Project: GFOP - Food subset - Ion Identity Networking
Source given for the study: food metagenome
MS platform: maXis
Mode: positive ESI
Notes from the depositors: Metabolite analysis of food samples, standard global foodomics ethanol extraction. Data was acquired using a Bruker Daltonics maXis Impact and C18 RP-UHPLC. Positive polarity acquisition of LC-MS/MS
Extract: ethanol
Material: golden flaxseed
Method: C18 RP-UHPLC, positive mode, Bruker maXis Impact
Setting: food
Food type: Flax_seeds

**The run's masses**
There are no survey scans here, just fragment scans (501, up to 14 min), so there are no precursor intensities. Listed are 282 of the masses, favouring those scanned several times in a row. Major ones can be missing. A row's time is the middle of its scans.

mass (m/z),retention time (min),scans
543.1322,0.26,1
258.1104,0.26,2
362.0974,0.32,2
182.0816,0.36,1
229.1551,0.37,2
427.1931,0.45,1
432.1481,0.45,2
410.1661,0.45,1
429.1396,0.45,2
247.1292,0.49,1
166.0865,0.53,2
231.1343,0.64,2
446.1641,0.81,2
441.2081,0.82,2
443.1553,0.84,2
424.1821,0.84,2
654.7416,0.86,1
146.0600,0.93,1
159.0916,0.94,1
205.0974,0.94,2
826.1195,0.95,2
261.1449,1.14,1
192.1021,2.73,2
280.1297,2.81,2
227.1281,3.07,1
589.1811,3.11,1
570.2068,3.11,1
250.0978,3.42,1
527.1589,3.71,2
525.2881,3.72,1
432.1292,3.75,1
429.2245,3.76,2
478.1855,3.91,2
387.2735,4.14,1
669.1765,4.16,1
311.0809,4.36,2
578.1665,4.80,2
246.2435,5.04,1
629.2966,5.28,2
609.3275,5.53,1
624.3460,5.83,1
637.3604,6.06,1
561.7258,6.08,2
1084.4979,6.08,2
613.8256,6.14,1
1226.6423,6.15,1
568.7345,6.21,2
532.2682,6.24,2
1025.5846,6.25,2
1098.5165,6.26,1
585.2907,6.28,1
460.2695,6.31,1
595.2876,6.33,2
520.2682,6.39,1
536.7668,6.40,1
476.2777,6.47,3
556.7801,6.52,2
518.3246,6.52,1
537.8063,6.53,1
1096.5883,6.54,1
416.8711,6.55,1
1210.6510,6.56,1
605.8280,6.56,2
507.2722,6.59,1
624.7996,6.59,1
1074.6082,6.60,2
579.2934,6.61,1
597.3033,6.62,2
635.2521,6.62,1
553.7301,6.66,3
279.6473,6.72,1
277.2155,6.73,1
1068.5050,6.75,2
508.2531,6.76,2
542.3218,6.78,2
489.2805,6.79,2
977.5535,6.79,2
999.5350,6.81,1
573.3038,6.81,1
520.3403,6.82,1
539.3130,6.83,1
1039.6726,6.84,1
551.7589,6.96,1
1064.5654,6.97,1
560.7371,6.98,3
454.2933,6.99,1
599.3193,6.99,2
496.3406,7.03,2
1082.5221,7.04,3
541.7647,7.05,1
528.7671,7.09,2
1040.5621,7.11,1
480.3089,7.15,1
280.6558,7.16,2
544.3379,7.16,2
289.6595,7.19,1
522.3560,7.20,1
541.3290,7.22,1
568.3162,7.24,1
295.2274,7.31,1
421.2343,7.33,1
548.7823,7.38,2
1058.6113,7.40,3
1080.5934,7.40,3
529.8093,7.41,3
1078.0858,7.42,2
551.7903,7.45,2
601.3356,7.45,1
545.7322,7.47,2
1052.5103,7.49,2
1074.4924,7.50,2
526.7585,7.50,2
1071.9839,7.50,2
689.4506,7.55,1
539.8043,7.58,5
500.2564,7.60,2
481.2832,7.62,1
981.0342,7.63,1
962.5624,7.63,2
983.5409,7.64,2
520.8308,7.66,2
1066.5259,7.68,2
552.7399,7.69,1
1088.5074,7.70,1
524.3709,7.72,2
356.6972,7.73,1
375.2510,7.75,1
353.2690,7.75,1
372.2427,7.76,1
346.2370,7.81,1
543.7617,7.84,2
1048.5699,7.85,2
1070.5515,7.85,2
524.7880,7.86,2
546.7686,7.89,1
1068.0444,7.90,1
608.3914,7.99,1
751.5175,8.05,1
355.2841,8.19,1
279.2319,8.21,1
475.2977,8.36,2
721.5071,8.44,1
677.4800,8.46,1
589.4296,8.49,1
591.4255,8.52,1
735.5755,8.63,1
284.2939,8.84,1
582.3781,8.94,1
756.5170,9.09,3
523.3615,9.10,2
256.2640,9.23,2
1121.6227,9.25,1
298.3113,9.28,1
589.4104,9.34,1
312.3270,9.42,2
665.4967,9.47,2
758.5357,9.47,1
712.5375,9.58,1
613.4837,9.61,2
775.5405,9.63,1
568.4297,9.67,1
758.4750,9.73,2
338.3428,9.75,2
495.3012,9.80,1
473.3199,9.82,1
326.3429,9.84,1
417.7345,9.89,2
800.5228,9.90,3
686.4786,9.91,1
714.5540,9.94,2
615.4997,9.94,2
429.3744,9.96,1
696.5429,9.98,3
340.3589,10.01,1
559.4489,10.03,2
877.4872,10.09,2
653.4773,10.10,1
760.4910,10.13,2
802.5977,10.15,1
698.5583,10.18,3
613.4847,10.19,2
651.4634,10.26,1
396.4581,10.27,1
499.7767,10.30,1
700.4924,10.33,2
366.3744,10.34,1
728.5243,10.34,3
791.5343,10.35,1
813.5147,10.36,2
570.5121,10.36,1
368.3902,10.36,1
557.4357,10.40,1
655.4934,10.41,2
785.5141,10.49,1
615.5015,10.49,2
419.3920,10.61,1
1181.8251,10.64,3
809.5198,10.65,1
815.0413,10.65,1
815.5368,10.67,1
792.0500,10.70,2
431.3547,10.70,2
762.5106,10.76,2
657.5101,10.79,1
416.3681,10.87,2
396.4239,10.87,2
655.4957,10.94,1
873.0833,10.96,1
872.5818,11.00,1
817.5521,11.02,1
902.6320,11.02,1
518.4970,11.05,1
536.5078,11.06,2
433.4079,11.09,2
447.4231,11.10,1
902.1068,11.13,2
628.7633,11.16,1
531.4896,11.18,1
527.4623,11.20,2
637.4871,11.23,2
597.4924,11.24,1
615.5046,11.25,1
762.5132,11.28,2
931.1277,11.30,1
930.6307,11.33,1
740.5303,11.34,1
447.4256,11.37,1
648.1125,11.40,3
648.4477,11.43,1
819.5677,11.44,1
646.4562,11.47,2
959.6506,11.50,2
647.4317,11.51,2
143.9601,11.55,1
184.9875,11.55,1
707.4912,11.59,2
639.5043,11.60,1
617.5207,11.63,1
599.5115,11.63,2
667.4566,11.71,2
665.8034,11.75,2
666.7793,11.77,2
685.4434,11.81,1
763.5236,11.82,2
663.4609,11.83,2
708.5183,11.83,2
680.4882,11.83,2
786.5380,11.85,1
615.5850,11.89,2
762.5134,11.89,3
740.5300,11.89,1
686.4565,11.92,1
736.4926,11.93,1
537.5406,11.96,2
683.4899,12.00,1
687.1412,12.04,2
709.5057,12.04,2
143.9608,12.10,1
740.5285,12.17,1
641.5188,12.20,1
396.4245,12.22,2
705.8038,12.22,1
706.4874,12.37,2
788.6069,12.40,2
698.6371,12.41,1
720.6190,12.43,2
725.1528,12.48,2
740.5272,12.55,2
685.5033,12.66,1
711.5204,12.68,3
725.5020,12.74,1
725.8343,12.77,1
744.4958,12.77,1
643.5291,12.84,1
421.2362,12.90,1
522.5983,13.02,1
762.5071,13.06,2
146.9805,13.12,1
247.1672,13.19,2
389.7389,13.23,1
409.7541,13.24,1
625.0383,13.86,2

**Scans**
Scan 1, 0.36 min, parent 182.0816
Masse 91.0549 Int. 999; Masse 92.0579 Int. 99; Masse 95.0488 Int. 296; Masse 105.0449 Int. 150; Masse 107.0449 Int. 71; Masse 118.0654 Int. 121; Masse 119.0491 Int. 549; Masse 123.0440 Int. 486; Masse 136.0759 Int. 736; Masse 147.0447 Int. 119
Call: [M+H]+ of Tyrosine (C9H11NO3); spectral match. NC(Cc1ccc(O)cc1)C(=O)O Stereochemistry is not determined.
Annotated peaks:
  147.0447 C9H7O2+ loss of H2O + NH3
  136.0759 C8H10NO+ tyrosine immonium
  123.0440 C7H7O2+ loss of C2H5NO
  119.0491 C8H7O+ loss of CH5NO2
  118.0654 C8H8N+ loss of CH2O2 + H2O
  95.0488 C6H7O+ loss of C3H5NO2
  91.0549 C7H7+ benzyl/tropylium

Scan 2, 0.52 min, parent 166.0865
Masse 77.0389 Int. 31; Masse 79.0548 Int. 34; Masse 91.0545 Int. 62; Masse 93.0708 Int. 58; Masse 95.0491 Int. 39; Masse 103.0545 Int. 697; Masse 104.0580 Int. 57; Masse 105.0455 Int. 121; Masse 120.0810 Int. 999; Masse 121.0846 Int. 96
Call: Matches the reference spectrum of Phenylalanine. Formula C9H11NO2, ion [M+H]+, structure c1ccccc1CC(N)C(=O)O. Regioisomers cannot be ruled out by MS2.
Annotated peaks:
  120.0810 C8H10N+ phenylalanine immonium
  103.0545 C8H7+ loss of CH5NO2
  95.0491 C6H7O+ loss of C3H5NO
  93.0708 C7H9+ loss of C2H3NO2
  91.0545 C7H7+ benzyl/tropylium
  79.0548 C6H7+ loss of C3H5NO2

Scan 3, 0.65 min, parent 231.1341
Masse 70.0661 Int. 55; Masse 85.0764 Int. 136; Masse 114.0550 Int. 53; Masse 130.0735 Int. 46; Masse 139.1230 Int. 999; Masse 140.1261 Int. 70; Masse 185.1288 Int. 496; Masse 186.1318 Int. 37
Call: [M+H]+ of C10H18N2O4; best candidate, uncertain: CC(C)C(NN1CCCC1C(=O)O)C(=O)O. Likely class: Carboxylic acids and derivatives.
Candidates for C10H18N2O4 [M+H]+, with the chance of each:
  CC(C)C(NN1CCCC1C(=O)O)C(=O)O 0.70
  2-(1-carboxybutyldiazenyl)pentanoic acid, CCCC(N=NC(CCC)C(=O)O)C(=O)O 0.06
  not listed 0.24
Annotated peaks:
  185.1288 C9H17N2O2+ loss of CH2O2
  139.1230 C8H15N2+ loss of C2H4O4
  114.0550 C5H8NO2+ loss of C5H11NO2
  85.0764 C4H9N2+ loss of C6H10O4
  70.0661 C4H8N+ loss of C6H11NO4

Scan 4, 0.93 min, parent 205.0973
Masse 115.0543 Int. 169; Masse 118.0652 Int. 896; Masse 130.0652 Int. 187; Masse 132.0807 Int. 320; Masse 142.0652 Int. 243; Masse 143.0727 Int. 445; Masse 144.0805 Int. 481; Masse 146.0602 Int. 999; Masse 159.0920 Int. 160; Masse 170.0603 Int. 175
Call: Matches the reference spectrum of Tryptophan. Formula C11H12N2O2, ion [M+H]+, structure NC(Cc1c[nH]c2ccccc12)C(=O)O.
Annotated peaks:
  170.0603 C11H8NO+ loss of H2O + NH3
  159.0920 C10H11N2+ tryptophan immonium
  146.0602 C9H8NO+ loss of C2H5NO
  144.0805 C10H10N+ loss of CH3NO2
  143.0727 C10H9N+•
  142.0652 C10H8N+ loss of CH5NO2
  132.0807 C9H10N+ loss of C2H3NO2
  130.0652 C9H8N+ indolylmethyl (quinolinium)
  118.0652 C8H8N+ loss of C3H5NO2
  115.0543 C9H7+ loss of C2H6N2O2

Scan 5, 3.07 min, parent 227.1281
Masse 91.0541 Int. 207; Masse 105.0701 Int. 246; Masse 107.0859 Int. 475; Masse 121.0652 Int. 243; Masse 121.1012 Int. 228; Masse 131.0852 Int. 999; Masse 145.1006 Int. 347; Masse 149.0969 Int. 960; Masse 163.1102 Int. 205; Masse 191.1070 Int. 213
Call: [M+H]+, C12H18O4, O=C(O)CC1CCC(=O)C1CC=CCCO, 12-hydroxyjasmonic acid [level 2].
Annotated peaks:
  191.1070 C12H15O2+ loss of 2 H2O
  149.0969 C10H13O+ loss of C2H6O3
  145.1006 C11H13+
  131.0852 C10H11+
  121.1012 C9H13+ loss of C3H6O4
  121.0652 C8H9O+ loss of C4H10O3
  107.0859 C8H11+ loss of C4H8O4
  105.0701 C8H9+ loss of C4H10O4
  91.0541 C7H7+ loss of C5H12O4

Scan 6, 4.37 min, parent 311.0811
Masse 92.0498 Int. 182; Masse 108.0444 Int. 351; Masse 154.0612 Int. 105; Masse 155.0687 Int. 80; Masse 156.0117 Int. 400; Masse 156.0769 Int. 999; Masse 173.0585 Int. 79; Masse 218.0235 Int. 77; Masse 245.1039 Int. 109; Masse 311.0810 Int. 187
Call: Likely Sulfadimethoxine, COc1cc(NS(=O)(=O)c2ccc(N)cc2)nc(OC)n1 (C12H14N4O4S, [M+H]+).
Candidates for C12H14N4O4S [M+H]+, with the chance of each:
  Sulfadimethoxine, COc1cc(NS(=O)(=O)c2ccc(N)cc2)nc(OC)n1 0.79
  sulphamoprine, COc1cc(OC)nc(NS(=O)(=O)c2ccc(N)cc2)n1 0.09
  Sulfadoxine, COc1ncnc(NS(=O)(=O)c2ccc(N)cc2)c1OC 0.05
  not listed 0.07
Annotated peaks:
  311.0810 C12H15N4O4S+ (precursor)
  245.1039 C12H13N4O2+ loss of H2O2S
  218.0235 C6H8N3O4S+ loss of C6H7N
  156.0769 C6H10N3O2+ loss of C6H5NO2S
  156.0117 C6H6NO2S+ loss of C6H9N3O2
  154.0612 C6H8N3O2+ loss of C6H7NO2S
  108.0444 C6H6NO+
  92.0498 C6H6N+

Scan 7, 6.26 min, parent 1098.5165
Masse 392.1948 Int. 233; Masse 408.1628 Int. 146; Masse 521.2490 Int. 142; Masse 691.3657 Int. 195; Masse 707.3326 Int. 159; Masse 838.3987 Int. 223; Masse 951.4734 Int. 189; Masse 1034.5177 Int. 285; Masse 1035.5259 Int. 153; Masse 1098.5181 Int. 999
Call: Tentatively CCC(C)C1NC(=O)C(Cc2c[nH]c3ccccc23)NC(=O)C(Cc2ccccc2)NC(=O)C(Cc2ccccc2)NC(=O)C2CCCN2C(=O)C(CC[S+](C)[O-])NC(=O)C(CC(C)C)NC(=O)C(CC[S+](C)[O-])NC1=O or a related isomer (C56H75N9O10S2, [M+H]+).
Candidates for C56H75N9O10S2 [M+H]+, with the chance of each:
  CCC(C)C1NC(=O)C(Cc2c[nH]c3ccccc23)NC(=O)C(Cc2ccccc2)NC(=O)C(Cc2ccccc2)NC(=O)C2CCCN2C(=O)C(CC[S+](C)[O-])NC(=O)C(CC(C)C)NC(=O)C(CC[S+](C)[O-])NC1=O 0.41
  Cyclolinopeptide G, CCC(C)C1NC(=O)C(Cc2c[nH]c3ccccc23)NC(=O)C(Cc2ccccc2)NC(=O)C(Cc2ccccc2)NC(=O)C2CCCN2C(=O)C(CC[S+](C)[O-])NC(=O)C(C(C)CC)NC(=O)C(CC[S+](C)[O-])NC1=O 0.21
  not listed 0.38
Annotated peaks:
  1098.5181 C56H76N9O10S2+ (precursor)
  1035.5259 C55H73N9O9S+•
  1034.5177 C55H72N9O9S+ loss of CH4OS
  951.4734 C49H71N6O9S2+ loss of C7H5N3O

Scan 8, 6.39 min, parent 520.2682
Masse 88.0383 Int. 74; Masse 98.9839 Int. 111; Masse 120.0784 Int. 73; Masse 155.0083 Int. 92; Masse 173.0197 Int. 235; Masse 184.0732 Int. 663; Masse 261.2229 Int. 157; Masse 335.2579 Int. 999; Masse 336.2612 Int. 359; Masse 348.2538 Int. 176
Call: Probably LPS 18:3, C24H42NO9P, as [M+H]+.
Annotated peaks:
  348.2538 C21H34NO3+ loss of C3H9O6P
  335.2579 C21H35O3+ loss of C3H8NO6P
  184.0732 C5H15NO4P+
  98.9839 H4O4P+

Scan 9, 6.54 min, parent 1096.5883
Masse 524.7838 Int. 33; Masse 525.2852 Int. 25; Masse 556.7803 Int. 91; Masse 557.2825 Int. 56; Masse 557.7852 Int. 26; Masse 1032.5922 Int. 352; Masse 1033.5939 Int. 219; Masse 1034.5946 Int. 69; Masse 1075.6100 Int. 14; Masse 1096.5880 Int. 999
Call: Tentatively CCC(C)C1N=C(O)C(CC(C)C)N=C(O)C(CC[S+](C)[O-])N=C(O)C(C(C)CC)N=C(O)C(C(C)C)N=C(O)C(Cc2ccccc2)N=C(O)C(Cc2ccccc2)N=C(O)C2CCCN2C(=O)C2CCCN2C1=O or a related isomer (C56H83N9O10S, [M+Na]+).

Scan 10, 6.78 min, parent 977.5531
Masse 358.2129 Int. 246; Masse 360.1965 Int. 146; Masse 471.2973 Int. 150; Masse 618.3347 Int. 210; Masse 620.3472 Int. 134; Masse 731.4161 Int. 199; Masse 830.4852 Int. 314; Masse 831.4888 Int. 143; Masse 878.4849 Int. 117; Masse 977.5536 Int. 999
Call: Tentatively Cyclolinopeptide E, CCC(C)C1NC(=O)C(Cc2ccccc2)NC(=O)C(C(C)CC)NC(=O)C2CCCN2C(=O)C(Cc2ccccc2)NC(=O)C(C(C)C)NC(=O)C(C(C)CC)NC(=O)C(CC[S+](C)[O-])NC1=O or a related isomer (C51H76N8O9S, [M+H]+). Likely class: Carboxylic acids and derivatives.
Annotated peaks:
  977.5536 C51H77N8O9S+ (precursor)
  878.4849 C46H68N7O8S+ loss of C5H9NO

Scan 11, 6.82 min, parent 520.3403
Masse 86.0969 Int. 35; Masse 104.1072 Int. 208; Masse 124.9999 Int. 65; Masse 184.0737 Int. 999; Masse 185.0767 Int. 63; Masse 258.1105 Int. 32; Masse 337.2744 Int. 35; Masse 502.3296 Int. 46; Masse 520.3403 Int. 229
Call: Level 3: LPC 18:2 | C26H50NO7P | [M+H]+.
Annotated peaks:
  520.3403 C26H51NO7P+ (precursor)
  502.3296 C26H49NO6P+ loss of H2O
  184.0737 C5H15NO4P+
  124.9999 C2H6O4P+
  104.1072 C5H14NO+

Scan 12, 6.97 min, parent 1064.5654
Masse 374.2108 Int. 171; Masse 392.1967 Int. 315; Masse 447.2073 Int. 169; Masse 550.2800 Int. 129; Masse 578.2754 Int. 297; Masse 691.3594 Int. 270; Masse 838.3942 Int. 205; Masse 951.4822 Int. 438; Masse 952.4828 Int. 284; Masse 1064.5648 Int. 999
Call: Tentatively Cyclolinopeptide D, CCC(C)C1NC(=O)C(Cc2c[nH]c3ccccc23)NC(=O)C(Cc2ccccc2)NC(=O)C(Cc2ccccc2)NC(=O)C2CCCN2C(=O)C(C(C)CC)NC(=O)C(C(C)CC)NC(=O)C(CC[S+](C)[O-])NC1=O or a related isomer (C57H77N9O9S, [M+H]+). Likely class: Carboxylic acids and derivatives.
Candidates for C57H77N9O9S [M+H]+, with the chance of each:
  Cyclolinopeptide D, CCC(C)C1NC(=O)C(Cc2c[nH]c3ccccc23)NC(=O)C(Cc2ccccc2)NC(=O)C(Cc2ccccc2)NC(=O)C2CCCN2C(=O)C(C(C)CC)NC(=O)C(C(C)CC)NC(=O)C(CC[S+](C)[O-])NC1=O 0.19
  CCC(C)C1NC(=O)C(Cc2c[nH]c3ccccc23)NC(=O)C(Cc2ccccc2)NC(=O)C(Cc2ccccc2)NC(=O)C2CCCN2C(=O)C(CC(C)C)NC(=O)C(CC(C)C)NC(=O)C(CC[S+](C)[O-])NC1=O 0.15
  not listed 0.66
Annotated peaks:
  1064.5648 C57H78N9O9S+ (precursor)
  952.4828 C55H66N7O6S+
  951.4822 C51H67N8O8S+ loss of C6H11NO

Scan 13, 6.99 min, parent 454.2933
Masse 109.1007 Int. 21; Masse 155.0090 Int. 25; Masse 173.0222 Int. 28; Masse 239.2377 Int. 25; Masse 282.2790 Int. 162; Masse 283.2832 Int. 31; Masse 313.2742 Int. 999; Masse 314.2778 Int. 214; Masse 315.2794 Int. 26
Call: Level 3: LPE 16:0 | C21H44NO7P | [M+H]+. Branching and the place of the chain on the backbone are not determined.
Annotated peaks:
  313.2742 C19H37O3+ loss of C2H8NO4P
  282.2790 C18H36NO+ loss of C3H9O6P

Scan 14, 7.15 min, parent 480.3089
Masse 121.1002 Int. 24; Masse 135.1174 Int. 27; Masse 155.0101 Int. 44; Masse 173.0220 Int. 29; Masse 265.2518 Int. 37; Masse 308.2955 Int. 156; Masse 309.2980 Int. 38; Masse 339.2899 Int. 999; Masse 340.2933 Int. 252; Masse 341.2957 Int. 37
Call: LPE 18:1, C23H46NO7P, [M+H]+; lysophosphatidylethanolamine by its class-specific fragments. Double-bond position and branching are not determined.
Annotated peaks:
  339.2899 C21H39O3+ loss of C2H8NO4P
  308.2955 C20H38NO+ loss of C3H9O6P
  155.0101 C3H8O5P+

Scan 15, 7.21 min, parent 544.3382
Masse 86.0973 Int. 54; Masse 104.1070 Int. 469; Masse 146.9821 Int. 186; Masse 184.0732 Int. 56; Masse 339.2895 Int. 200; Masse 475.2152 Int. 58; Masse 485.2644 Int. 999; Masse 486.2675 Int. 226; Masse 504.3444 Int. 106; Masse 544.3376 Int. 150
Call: Level 3: C26H52NO7P | [M+Na]+ | LPC 18:1 or isomer. Double-bond position and branching are not determined.
Annotated peaks:
  485.2644 C23H43NaO7P+ loss of C3H9N
  339.2895 C21H39O3+
  146.9821 C2H5NaO4P+
  104.1070 C5H14NO+
  86.0973 C5H12N+

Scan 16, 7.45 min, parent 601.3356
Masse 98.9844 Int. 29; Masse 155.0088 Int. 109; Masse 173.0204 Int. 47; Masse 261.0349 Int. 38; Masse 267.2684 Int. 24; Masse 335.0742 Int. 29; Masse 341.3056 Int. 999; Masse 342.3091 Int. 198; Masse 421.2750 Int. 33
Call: Probably LPI 18:0, C27H53O12P, as [M+H]+.
Annotated peaks:
  341.3056 C21H41O3+
  173.0204 C3H10O6P+

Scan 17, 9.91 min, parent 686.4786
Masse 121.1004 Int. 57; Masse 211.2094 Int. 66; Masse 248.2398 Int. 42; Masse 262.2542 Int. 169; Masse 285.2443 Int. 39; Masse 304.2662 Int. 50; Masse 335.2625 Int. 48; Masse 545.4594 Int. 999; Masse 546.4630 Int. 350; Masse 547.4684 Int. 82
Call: Level 3: PE 32:3 | C37H68NO8P | [M+H]+.
Annotated peaks:
  262.2542 C18H32N+
  121.1004 C9H13+

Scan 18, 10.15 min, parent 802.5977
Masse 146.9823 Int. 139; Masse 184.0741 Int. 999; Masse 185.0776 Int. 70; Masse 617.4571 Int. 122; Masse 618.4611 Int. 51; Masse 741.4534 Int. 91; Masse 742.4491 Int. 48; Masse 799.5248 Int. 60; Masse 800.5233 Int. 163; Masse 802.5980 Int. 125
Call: Probably PC 36:2;O, C44H84NO9P, as [M+H]+.
Annotated peaks:
  802.5980 C44H85NO9P+ (precursor)
  617.4571 C34H66O7P+ loss of C10H19NO2
  184.0741 C5H15NO4P+

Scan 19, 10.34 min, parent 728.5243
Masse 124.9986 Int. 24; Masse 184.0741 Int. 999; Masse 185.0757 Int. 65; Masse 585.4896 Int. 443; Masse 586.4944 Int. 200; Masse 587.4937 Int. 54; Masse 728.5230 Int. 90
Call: [M+H]+ of PC 32:3, C40H74NO8P (rule-based lipid annotation). Only the total of carbons and double bonds is known.
Annotated peaks:
  728.5230 C40H75NO8P+ (precursor)
  585.4896 C38H65O4+
  184.0741 C5H15NO4P+

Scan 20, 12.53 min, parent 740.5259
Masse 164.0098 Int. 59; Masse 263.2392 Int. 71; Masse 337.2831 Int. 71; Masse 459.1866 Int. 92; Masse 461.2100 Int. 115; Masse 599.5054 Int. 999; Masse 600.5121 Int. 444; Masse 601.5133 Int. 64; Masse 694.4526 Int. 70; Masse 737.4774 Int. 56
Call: Lipid: PE 36:4 (C41H74NO8P, [M+H]+).
Annotated peaks:
  600.5121 C35H71NO4P+ loss of C6H4O4
  599.5054 C39H67O4+ loss of C2H8NO4P

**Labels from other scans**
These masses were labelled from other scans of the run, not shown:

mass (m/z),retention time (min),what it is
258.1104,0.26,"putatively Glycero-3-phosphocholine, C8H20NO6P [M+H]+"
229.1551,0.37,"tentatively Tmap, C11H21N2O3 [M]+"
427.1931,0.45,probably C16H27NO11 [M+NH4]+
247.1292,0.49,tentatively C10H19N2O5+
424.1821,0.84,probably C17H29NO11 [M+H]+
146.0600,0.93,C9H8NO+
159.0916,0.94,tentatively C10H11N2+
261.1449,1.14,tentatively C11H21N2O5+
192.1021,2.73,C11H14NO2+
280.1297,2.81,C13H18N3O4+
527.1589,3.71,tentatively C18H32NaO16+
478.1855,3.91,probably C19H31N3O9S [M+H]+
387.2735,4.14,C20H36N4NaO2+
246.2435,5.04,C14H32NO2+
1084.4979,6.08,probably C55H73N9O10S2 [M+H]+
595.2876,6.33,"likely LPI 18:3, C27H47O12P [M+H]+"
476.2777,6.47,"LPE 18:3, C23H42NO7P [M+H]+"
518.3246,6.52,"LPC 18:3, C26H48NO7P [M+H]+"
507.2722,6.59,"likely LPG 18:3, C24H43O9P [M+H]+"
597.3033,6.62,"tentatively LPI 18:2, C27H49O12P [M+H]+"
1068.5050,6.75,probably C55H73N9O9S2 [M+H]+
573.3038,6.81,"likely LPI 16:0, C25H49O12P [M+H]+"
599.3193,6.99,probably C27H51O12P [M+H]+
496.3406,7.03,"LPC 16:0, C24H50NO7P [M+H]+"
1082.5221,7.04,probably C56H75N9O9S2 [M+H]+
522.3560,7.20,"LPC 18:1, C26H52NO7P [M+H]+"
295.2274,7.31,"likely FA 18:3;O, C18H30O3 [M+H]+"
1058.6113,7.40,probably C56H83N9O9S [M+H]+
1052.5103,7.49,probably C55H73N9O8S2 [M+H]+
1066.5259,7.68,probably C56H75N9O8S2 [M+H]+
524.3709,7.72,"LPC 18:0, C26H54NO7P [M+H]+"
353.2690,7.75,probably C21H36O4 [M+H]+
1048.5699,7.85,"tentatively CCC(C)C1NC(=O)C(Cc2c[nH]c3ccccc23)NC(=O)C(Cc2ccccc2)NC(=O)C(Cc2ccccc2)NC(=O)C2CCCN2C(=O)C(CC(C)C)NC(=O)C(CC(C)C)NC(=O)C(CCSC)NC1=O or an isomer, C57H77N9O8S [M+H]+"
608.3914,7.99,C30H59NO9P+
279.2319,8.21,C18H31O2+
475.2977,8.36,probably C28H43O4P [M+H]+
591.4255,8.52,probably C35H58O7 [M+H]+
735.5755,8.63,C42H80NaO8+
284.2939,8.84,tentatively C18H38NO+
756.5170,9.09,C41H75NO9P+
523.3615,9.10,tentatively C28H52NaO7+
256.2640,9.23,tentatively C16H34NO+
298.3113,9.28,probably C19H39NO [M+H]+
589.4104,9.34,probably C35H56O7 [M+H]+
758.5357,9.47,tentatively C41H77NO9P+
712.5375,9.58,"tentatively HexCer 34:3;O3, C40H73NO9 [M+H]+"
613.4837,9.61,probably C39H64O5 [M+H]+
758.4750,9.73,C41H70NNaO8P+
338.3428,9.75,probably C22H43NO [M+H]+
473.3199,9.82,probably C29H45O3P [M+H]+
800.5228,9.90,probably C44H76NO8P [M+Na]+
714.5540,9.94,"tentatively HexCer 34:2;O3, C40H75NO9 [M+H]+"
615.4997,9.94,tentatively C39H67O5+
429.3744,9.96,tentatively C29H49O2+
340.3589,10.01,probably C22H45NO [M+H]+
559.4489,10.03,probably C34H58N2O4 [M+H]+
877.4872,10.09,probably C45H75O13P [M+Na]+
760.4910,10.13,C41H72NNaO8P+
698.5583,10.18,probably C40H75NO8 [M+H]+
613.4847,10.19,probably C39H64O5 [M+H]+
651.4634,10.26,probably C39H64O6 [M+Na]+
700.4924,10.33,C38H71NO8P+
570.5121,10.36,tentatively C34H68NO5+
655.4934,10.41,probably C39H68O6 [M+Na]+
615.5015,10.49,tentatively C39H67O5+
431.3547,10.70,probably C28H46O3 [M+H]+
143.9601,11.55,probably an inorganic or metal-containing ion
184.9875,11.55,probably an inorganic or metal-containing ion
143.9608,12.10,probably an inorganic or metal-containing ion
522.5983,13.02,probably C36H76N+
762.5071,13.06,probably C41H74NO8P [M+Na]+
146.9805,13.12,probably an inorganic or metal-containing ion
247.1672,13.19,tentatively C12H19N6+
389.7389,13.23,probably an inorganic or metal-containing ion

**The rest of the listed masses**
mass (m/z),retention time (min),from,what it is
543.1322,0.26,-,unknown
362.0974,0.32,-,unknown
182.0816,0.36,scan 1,"putatively Tyrosine, C9H11NO3 [M+H]+"
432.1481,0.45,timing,probably [M+Na]+ of the molecule that gives 427.1931 (C16H27NO11)
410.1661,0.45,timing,probably [M+H]+ of the molecule that gives 427.1931 (C16H27NO11)
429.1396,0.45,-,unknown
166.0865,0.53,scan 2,"putatively Phenylalanine, C9H11NO2 [M+H]+"
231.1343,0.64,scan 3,"tentatively CC(C)C(NN1CCCC1C(=O)O)C(=O)O, C10H18N2O4 [M+H]+"
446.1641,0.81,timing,probably [M+Na]+ of the molecule that gives 424.1821 (C17H29NO11)
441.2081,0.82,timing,probably [M+NH4]+ of the molecule that gives 424.1821 (C17H29NO11)
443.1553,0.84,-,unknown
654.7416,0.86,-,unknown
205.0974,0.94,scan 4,"putatively Tryptophan, C11H12N2O2 [M+H]+"
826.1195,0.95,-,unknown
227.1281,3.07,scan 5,"putatively 12-hydroxyjasmonic acid, C12H18O4 [M+H]+"
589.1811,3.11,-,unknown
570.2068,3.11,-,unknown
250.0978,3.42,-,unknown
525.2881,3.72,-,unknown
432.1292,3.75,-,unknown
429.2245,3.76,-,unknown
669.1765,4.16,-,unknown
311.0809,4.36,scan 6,"likely Sulfadimethoxine, C12H14N4O4S [M+H]+, often an added standard"
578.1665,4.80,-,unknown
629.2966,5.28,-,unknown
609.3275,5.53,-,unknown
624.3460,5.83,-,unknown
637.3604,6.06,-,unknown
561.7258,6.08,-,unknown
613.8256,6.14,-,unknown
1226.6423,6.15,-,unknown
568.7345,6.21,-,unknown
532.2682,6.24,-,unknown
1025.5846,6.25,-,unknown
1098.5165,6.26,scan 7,"tentatively CCC(C)C1NC(=O)C(Cc2c[nH]c3ccccc23)NC(=O)C(Cc2ccccc2)NC(=O)C(Cc2ccccc2)NC(=O)C2CCCN2C(=O)C(CC[S+](C)[O-])NC(=O)C(CC(C)C)NC(=O)C(CC[S+](C)[O-])NC1=O or an isomer, C56H75N9O10S2 [M+H]+"
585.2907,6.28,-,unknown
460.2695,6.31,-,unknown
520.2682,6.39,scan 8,"likely LPS 18:3, C24H42NO9P [M+H]+"
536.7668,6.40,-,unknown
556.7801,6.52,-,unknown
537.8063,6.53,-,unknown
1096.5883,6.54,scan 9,"tentatively CCC(C)C1N=C(O)C(CC(C)C)N=C(O)C(CC[S+](C)[O-])N=C(O)C(C(C)CC)N=C(O)C(C(C)C)N=C(O)C(Cc2ccccc2)N=C(O)C(Cc2ccccc2)N=C(O)C2CCCN2C(=O)C2CCCN2C1=O or an isomer, C56H83N9O10S [M+Na]+"
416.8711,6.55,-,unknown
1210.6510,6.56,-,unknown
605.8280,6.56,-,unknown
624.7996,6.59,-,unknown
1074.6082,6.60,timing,probably [M+H]+ of the molecule that gives 1096.5883 (C56H83N9O10S)
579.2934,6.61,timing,probably [M+H-H2O]+ of the molecule that gives 597.3033 (tentatively LPI 18:2)
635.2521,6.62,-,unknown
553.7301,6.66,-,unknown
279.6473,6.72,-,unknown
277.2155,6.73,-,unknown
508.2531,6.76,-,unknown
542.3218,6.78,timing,probably [M+Na]+ of the molecule that gives 520.3403 (LPC 18:2)
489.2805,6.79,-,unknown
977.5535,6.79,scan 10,"tentatively Cyclolinopeptide E or an isomer, C51H76N8O9S [M+H]+"
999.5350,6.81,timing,probably [M+Na]+ of the molecule that gives 977.5535 (tentatively Cyclolinopeptide E or an isomer)
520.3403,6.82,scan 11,"LPC 18:2, C26H50NO7P [M+H]+"
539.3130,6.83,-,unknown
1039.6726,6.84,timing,probably [2M+H]+ of the molecule that gives 520.3403 (LPC 18:2)
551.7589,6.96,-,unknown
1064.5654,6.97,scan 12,"tentatively Cyclolinopeptide D or an isomer, C57H77N9O9S [M+H]+"
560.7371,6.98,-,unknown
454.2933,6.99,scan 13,"LPE 16:0, C21H44NO7P [M+H]+"
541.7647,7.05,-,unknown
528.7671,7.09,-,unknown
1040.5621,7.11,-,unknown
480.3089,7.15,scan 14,"LPE 18:1, C23H46NO7P [M+H]+"
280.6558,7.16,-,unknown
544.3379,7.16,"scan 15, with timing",probably [M+Na]+ of the molecule that gives 522.3560 (LPC 18:1)
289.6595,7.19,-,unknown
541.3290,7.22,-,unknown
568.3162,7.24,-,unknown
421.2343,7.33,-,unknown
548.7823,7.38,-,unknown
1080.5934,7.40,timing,probably [M+Na]+ of the molecule that gives 1058.6113 (C56H83N9O9S)
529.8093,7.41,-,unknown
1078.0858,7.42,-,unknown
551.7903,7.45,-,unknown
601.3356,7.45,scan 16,"likely LPI 18:0, C27H53O12P [M+H]+"
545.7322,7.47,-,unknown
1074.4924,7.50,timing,probably [M+Na]+ of the molecule that gives 1052.5103 (C55H73N9O8S2)
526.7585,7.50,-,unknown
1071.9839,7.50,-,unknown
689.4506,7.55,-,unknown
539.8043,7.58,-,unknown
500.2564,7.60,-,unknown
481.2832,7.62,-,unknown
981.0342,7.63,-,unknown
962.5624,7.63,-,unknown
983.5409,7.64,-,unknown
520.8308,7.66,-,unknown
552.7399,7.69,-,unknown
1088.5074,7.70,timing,probably [M+Na]+ of the molecule that gives 1066.5259 (C56H75N9O8S2)
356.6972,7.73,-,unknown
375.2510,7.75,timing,probably [M+Na]+ of the molecule that gives 353.2690 (C21H36O4)
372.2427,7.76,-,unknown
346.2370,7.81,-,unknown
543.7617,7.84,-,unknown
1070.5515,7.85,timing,probably [M+Na]+ of the molecule that gives 1048.5699 (C57H77N9O8S)
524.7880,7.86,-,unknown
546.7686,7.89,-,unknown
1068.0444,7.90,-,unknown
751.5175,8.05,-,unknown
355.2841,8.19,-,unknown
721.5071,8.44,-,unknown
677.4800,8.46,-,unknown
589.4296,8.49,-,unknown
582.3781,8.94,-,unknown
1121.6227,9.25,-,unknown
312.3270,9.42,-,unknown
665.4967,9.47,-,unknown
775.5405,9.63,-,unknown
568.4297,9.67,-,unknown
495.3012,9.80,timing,probably [M+Na]+ of the molecule that gives 473.3199 (C29H45O3P)
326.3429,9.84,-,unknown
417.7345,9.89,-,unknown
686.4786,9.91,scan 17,"PE 32:3, C37H68NO8P [M+H]+"
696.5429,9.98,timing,probably [M+H-H2O]+ of the molecule that gives 714.5540 (tentatively HexCer 34:2;O3)
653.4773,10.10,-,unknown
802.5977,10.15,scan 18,"likely PC 36:2;O, C44H84NO9P [M+H]+"
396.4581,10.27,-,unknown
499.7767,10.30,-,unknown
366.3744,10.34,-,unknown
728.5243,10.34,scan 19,"PC 32:3, C40H74NO8P [M+H]+"
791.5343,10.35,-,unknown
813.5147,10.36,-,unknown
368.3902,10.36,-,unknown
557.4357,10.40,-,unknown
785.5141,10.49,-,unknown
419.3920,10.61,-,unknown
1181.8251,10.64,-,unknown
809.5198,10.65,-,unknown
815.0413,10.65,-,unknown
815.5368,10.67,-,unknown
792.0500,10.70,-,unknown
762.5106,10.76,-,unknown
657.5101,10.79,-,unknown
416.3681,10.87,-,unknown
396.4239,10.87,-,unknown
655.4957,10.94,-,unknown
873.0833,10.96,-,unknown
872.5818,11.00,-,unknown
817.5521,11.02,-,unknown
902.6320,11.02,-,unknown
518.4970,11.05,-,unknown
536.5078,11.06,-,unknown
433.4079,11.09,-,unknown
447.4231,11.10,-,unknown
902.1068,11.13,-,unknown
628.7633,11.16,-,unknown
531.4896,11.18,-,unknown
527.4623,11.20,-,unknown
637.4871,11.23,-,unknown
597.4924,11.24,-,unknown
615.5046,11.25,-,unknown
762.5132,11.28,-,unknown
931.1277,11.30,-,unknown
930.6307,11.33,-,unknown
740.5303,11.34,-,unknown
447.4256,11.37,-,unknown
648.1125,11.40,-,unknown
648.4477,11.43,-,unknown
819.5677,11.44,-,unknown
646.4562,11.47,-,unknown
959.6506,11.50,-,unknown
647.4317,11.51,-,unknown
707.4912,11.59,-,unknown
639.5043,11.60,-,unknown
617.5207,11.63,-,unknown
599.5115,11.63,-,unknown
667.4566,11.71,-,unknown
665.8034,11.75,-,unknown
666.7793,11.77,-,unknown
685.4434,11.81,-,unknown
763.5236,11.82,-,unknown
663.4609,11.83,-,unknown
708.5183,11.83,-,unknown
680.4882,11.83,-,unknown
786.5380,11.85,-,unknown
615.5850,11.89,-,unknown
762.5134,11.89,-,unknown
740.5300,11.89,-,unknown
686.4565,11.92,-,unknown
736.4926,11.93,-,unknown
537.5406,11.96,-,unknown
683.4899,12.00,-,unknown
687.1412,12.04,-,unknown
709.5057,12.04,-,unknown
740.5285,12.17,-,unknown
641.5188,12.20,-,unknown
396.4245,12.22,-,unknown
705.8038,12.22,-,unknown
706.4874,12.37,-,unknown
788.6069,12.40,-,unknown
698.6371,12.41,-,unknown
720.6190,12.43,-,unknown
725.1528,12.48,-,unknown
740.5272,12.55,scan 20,"PE 36:4, C41H74NO8P [M+H]+"
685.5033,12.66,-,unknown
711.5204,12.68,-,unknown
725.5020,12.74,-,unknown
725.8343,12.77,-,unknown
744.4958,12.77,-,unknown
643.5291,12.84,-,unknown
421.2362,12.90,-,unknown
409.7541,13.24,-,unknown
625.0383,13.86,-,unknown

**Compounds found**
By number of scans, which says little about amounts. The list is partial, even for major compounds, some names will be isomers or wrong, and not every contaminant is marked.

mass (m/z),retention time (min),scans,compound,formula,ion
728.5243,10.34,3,PC 32:3,C40H74NO8P,[M+H]+
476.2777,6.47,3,LPE 18:3,C23H42NO7P,[M+H]+
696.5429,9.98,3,tentatively HexCer 34:2;O3,C40H75NO9,probably [M+H-H2O]+
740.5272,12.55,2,PE 36:4,C41H74NO8P,[M+H]+
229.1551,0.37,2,tentatively Tmap,C11H21N2O3,[M]+
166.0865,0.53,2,putatively Phenylalanine,C9H11NO2,[M+H]+
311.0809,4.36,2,"likely Sulfadimethoxine, often an added standard",C12H14N4O4S,[M+H]+
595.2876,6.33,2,likely LPI 18:3,C27H47O12P,[M+H]+
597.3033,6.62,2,tentatively LPI 18:2,C27H49O12P,[M+H]+
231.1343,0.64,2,tentatively CC(C)C(NN1CCCC1C(=O)O)C(=O)O,C10H18N2O4,[M+H]+
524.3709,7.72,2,LPC 18:0,C26H54NO7P,[M+H]+
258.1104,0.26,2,putatively Glycero-3-phosphocholine,C8H20NO6P,[M+H]+
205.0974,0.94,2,putatively Tryptophan,C11H12N2O2,[M+H]+
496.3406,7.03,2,LPC 16:0,C24H50NO7P,[M+H]+
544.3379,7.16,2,LPC 18:1,C26H52NO7P,probably [M+Na]+
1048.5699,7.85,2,tentatively CCC(C)C1NC(=O)C(Cc2c[nH]c3ccccc23)NC(=O)C(Cc2ccccc2)NC(=O)C(Cc2ccccc2)NC(=O)C2CCCN2C(=O)C(CC(C)C)NC(=O)C(CC(C)C)NC(=O)C(CCSC)NC1=O or an isomer,C57H77N9O8S,[M+H]+
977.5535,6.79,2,tentatively Cyclolinopeptide E or an isomer,C51H76N8O9S,[M+H]+
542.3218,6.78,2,LPC 18:2,C26H50NO7P,probably [M+Na]+
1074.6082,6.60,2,tentatively CCC(C)C1N=C(O)C(CC(C)C)N=C(O)C(CC[S+](C)[O-])N=C(O)C(C(C)CC)N=C(O)C(C(C)C)N=C(O)C(Cc2ccccc2)N=C(O)C(Cc2ccccc2)N=C(O)C2CCCN2C(=O)C2CCCN2C1=O or an isomer,C56H83N9O10S,probably [M+H]+
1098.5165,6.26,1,tentatively CCC(C)C1NC(=O)C(Cc2c[nH]c3ccccc23)NC(=O)C(Cc2ccccc2)NC(=O)C(Cc2ccccc2)NC(=O)C2CCCN2C(=O)C(CC[S+](C)[O-])NC(=O)C(CC(C)C)NC(=O)C(CC[S+](C)[O-])NC1=O or an isomer,C56H75N9O10S2,[M+H]+
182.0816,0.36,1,putatively Tyrosine,C9H11NO3,[M+H]+
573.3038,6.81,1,likely LPI 16:0,C25H49O12P,[M+H]+
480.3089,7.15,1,LPE 18:1,C23H46NO7P,[M+H]+
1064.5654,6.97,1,tentatively Cyclolinopeptide D or an isomer,C57H77N9O9S,[M+H]+
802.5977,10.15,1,likely PC 36:2;O,C44H84NO9P,[M+H]+
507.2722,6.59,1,likely LPG 18:3,C24H43O9P,[M+H]+
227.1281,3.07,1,putatively 12-hydroxyjasmonic acid,C12H18O4,[M+H]+
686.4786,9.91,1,PE 32:3,C37H68NO8P,[M+H]+
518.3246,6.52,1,LPC 18:3,C26H48NO7P,[M+H]+
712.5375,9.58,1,tentatively HexCer 34:3;O3,C40H73NO9,[M+H]+
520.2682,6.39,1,likely LPS 18:3,C24H42NO9P,[M+H]+
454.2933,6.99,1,LPE 16:0,C21H44NO7P,[M+H]+
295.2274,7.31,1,likely FA 18:3;O,C18H30O3,[M+H]+
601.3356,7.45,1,likely LPI 18:0,C27H53O12P,[M+H]+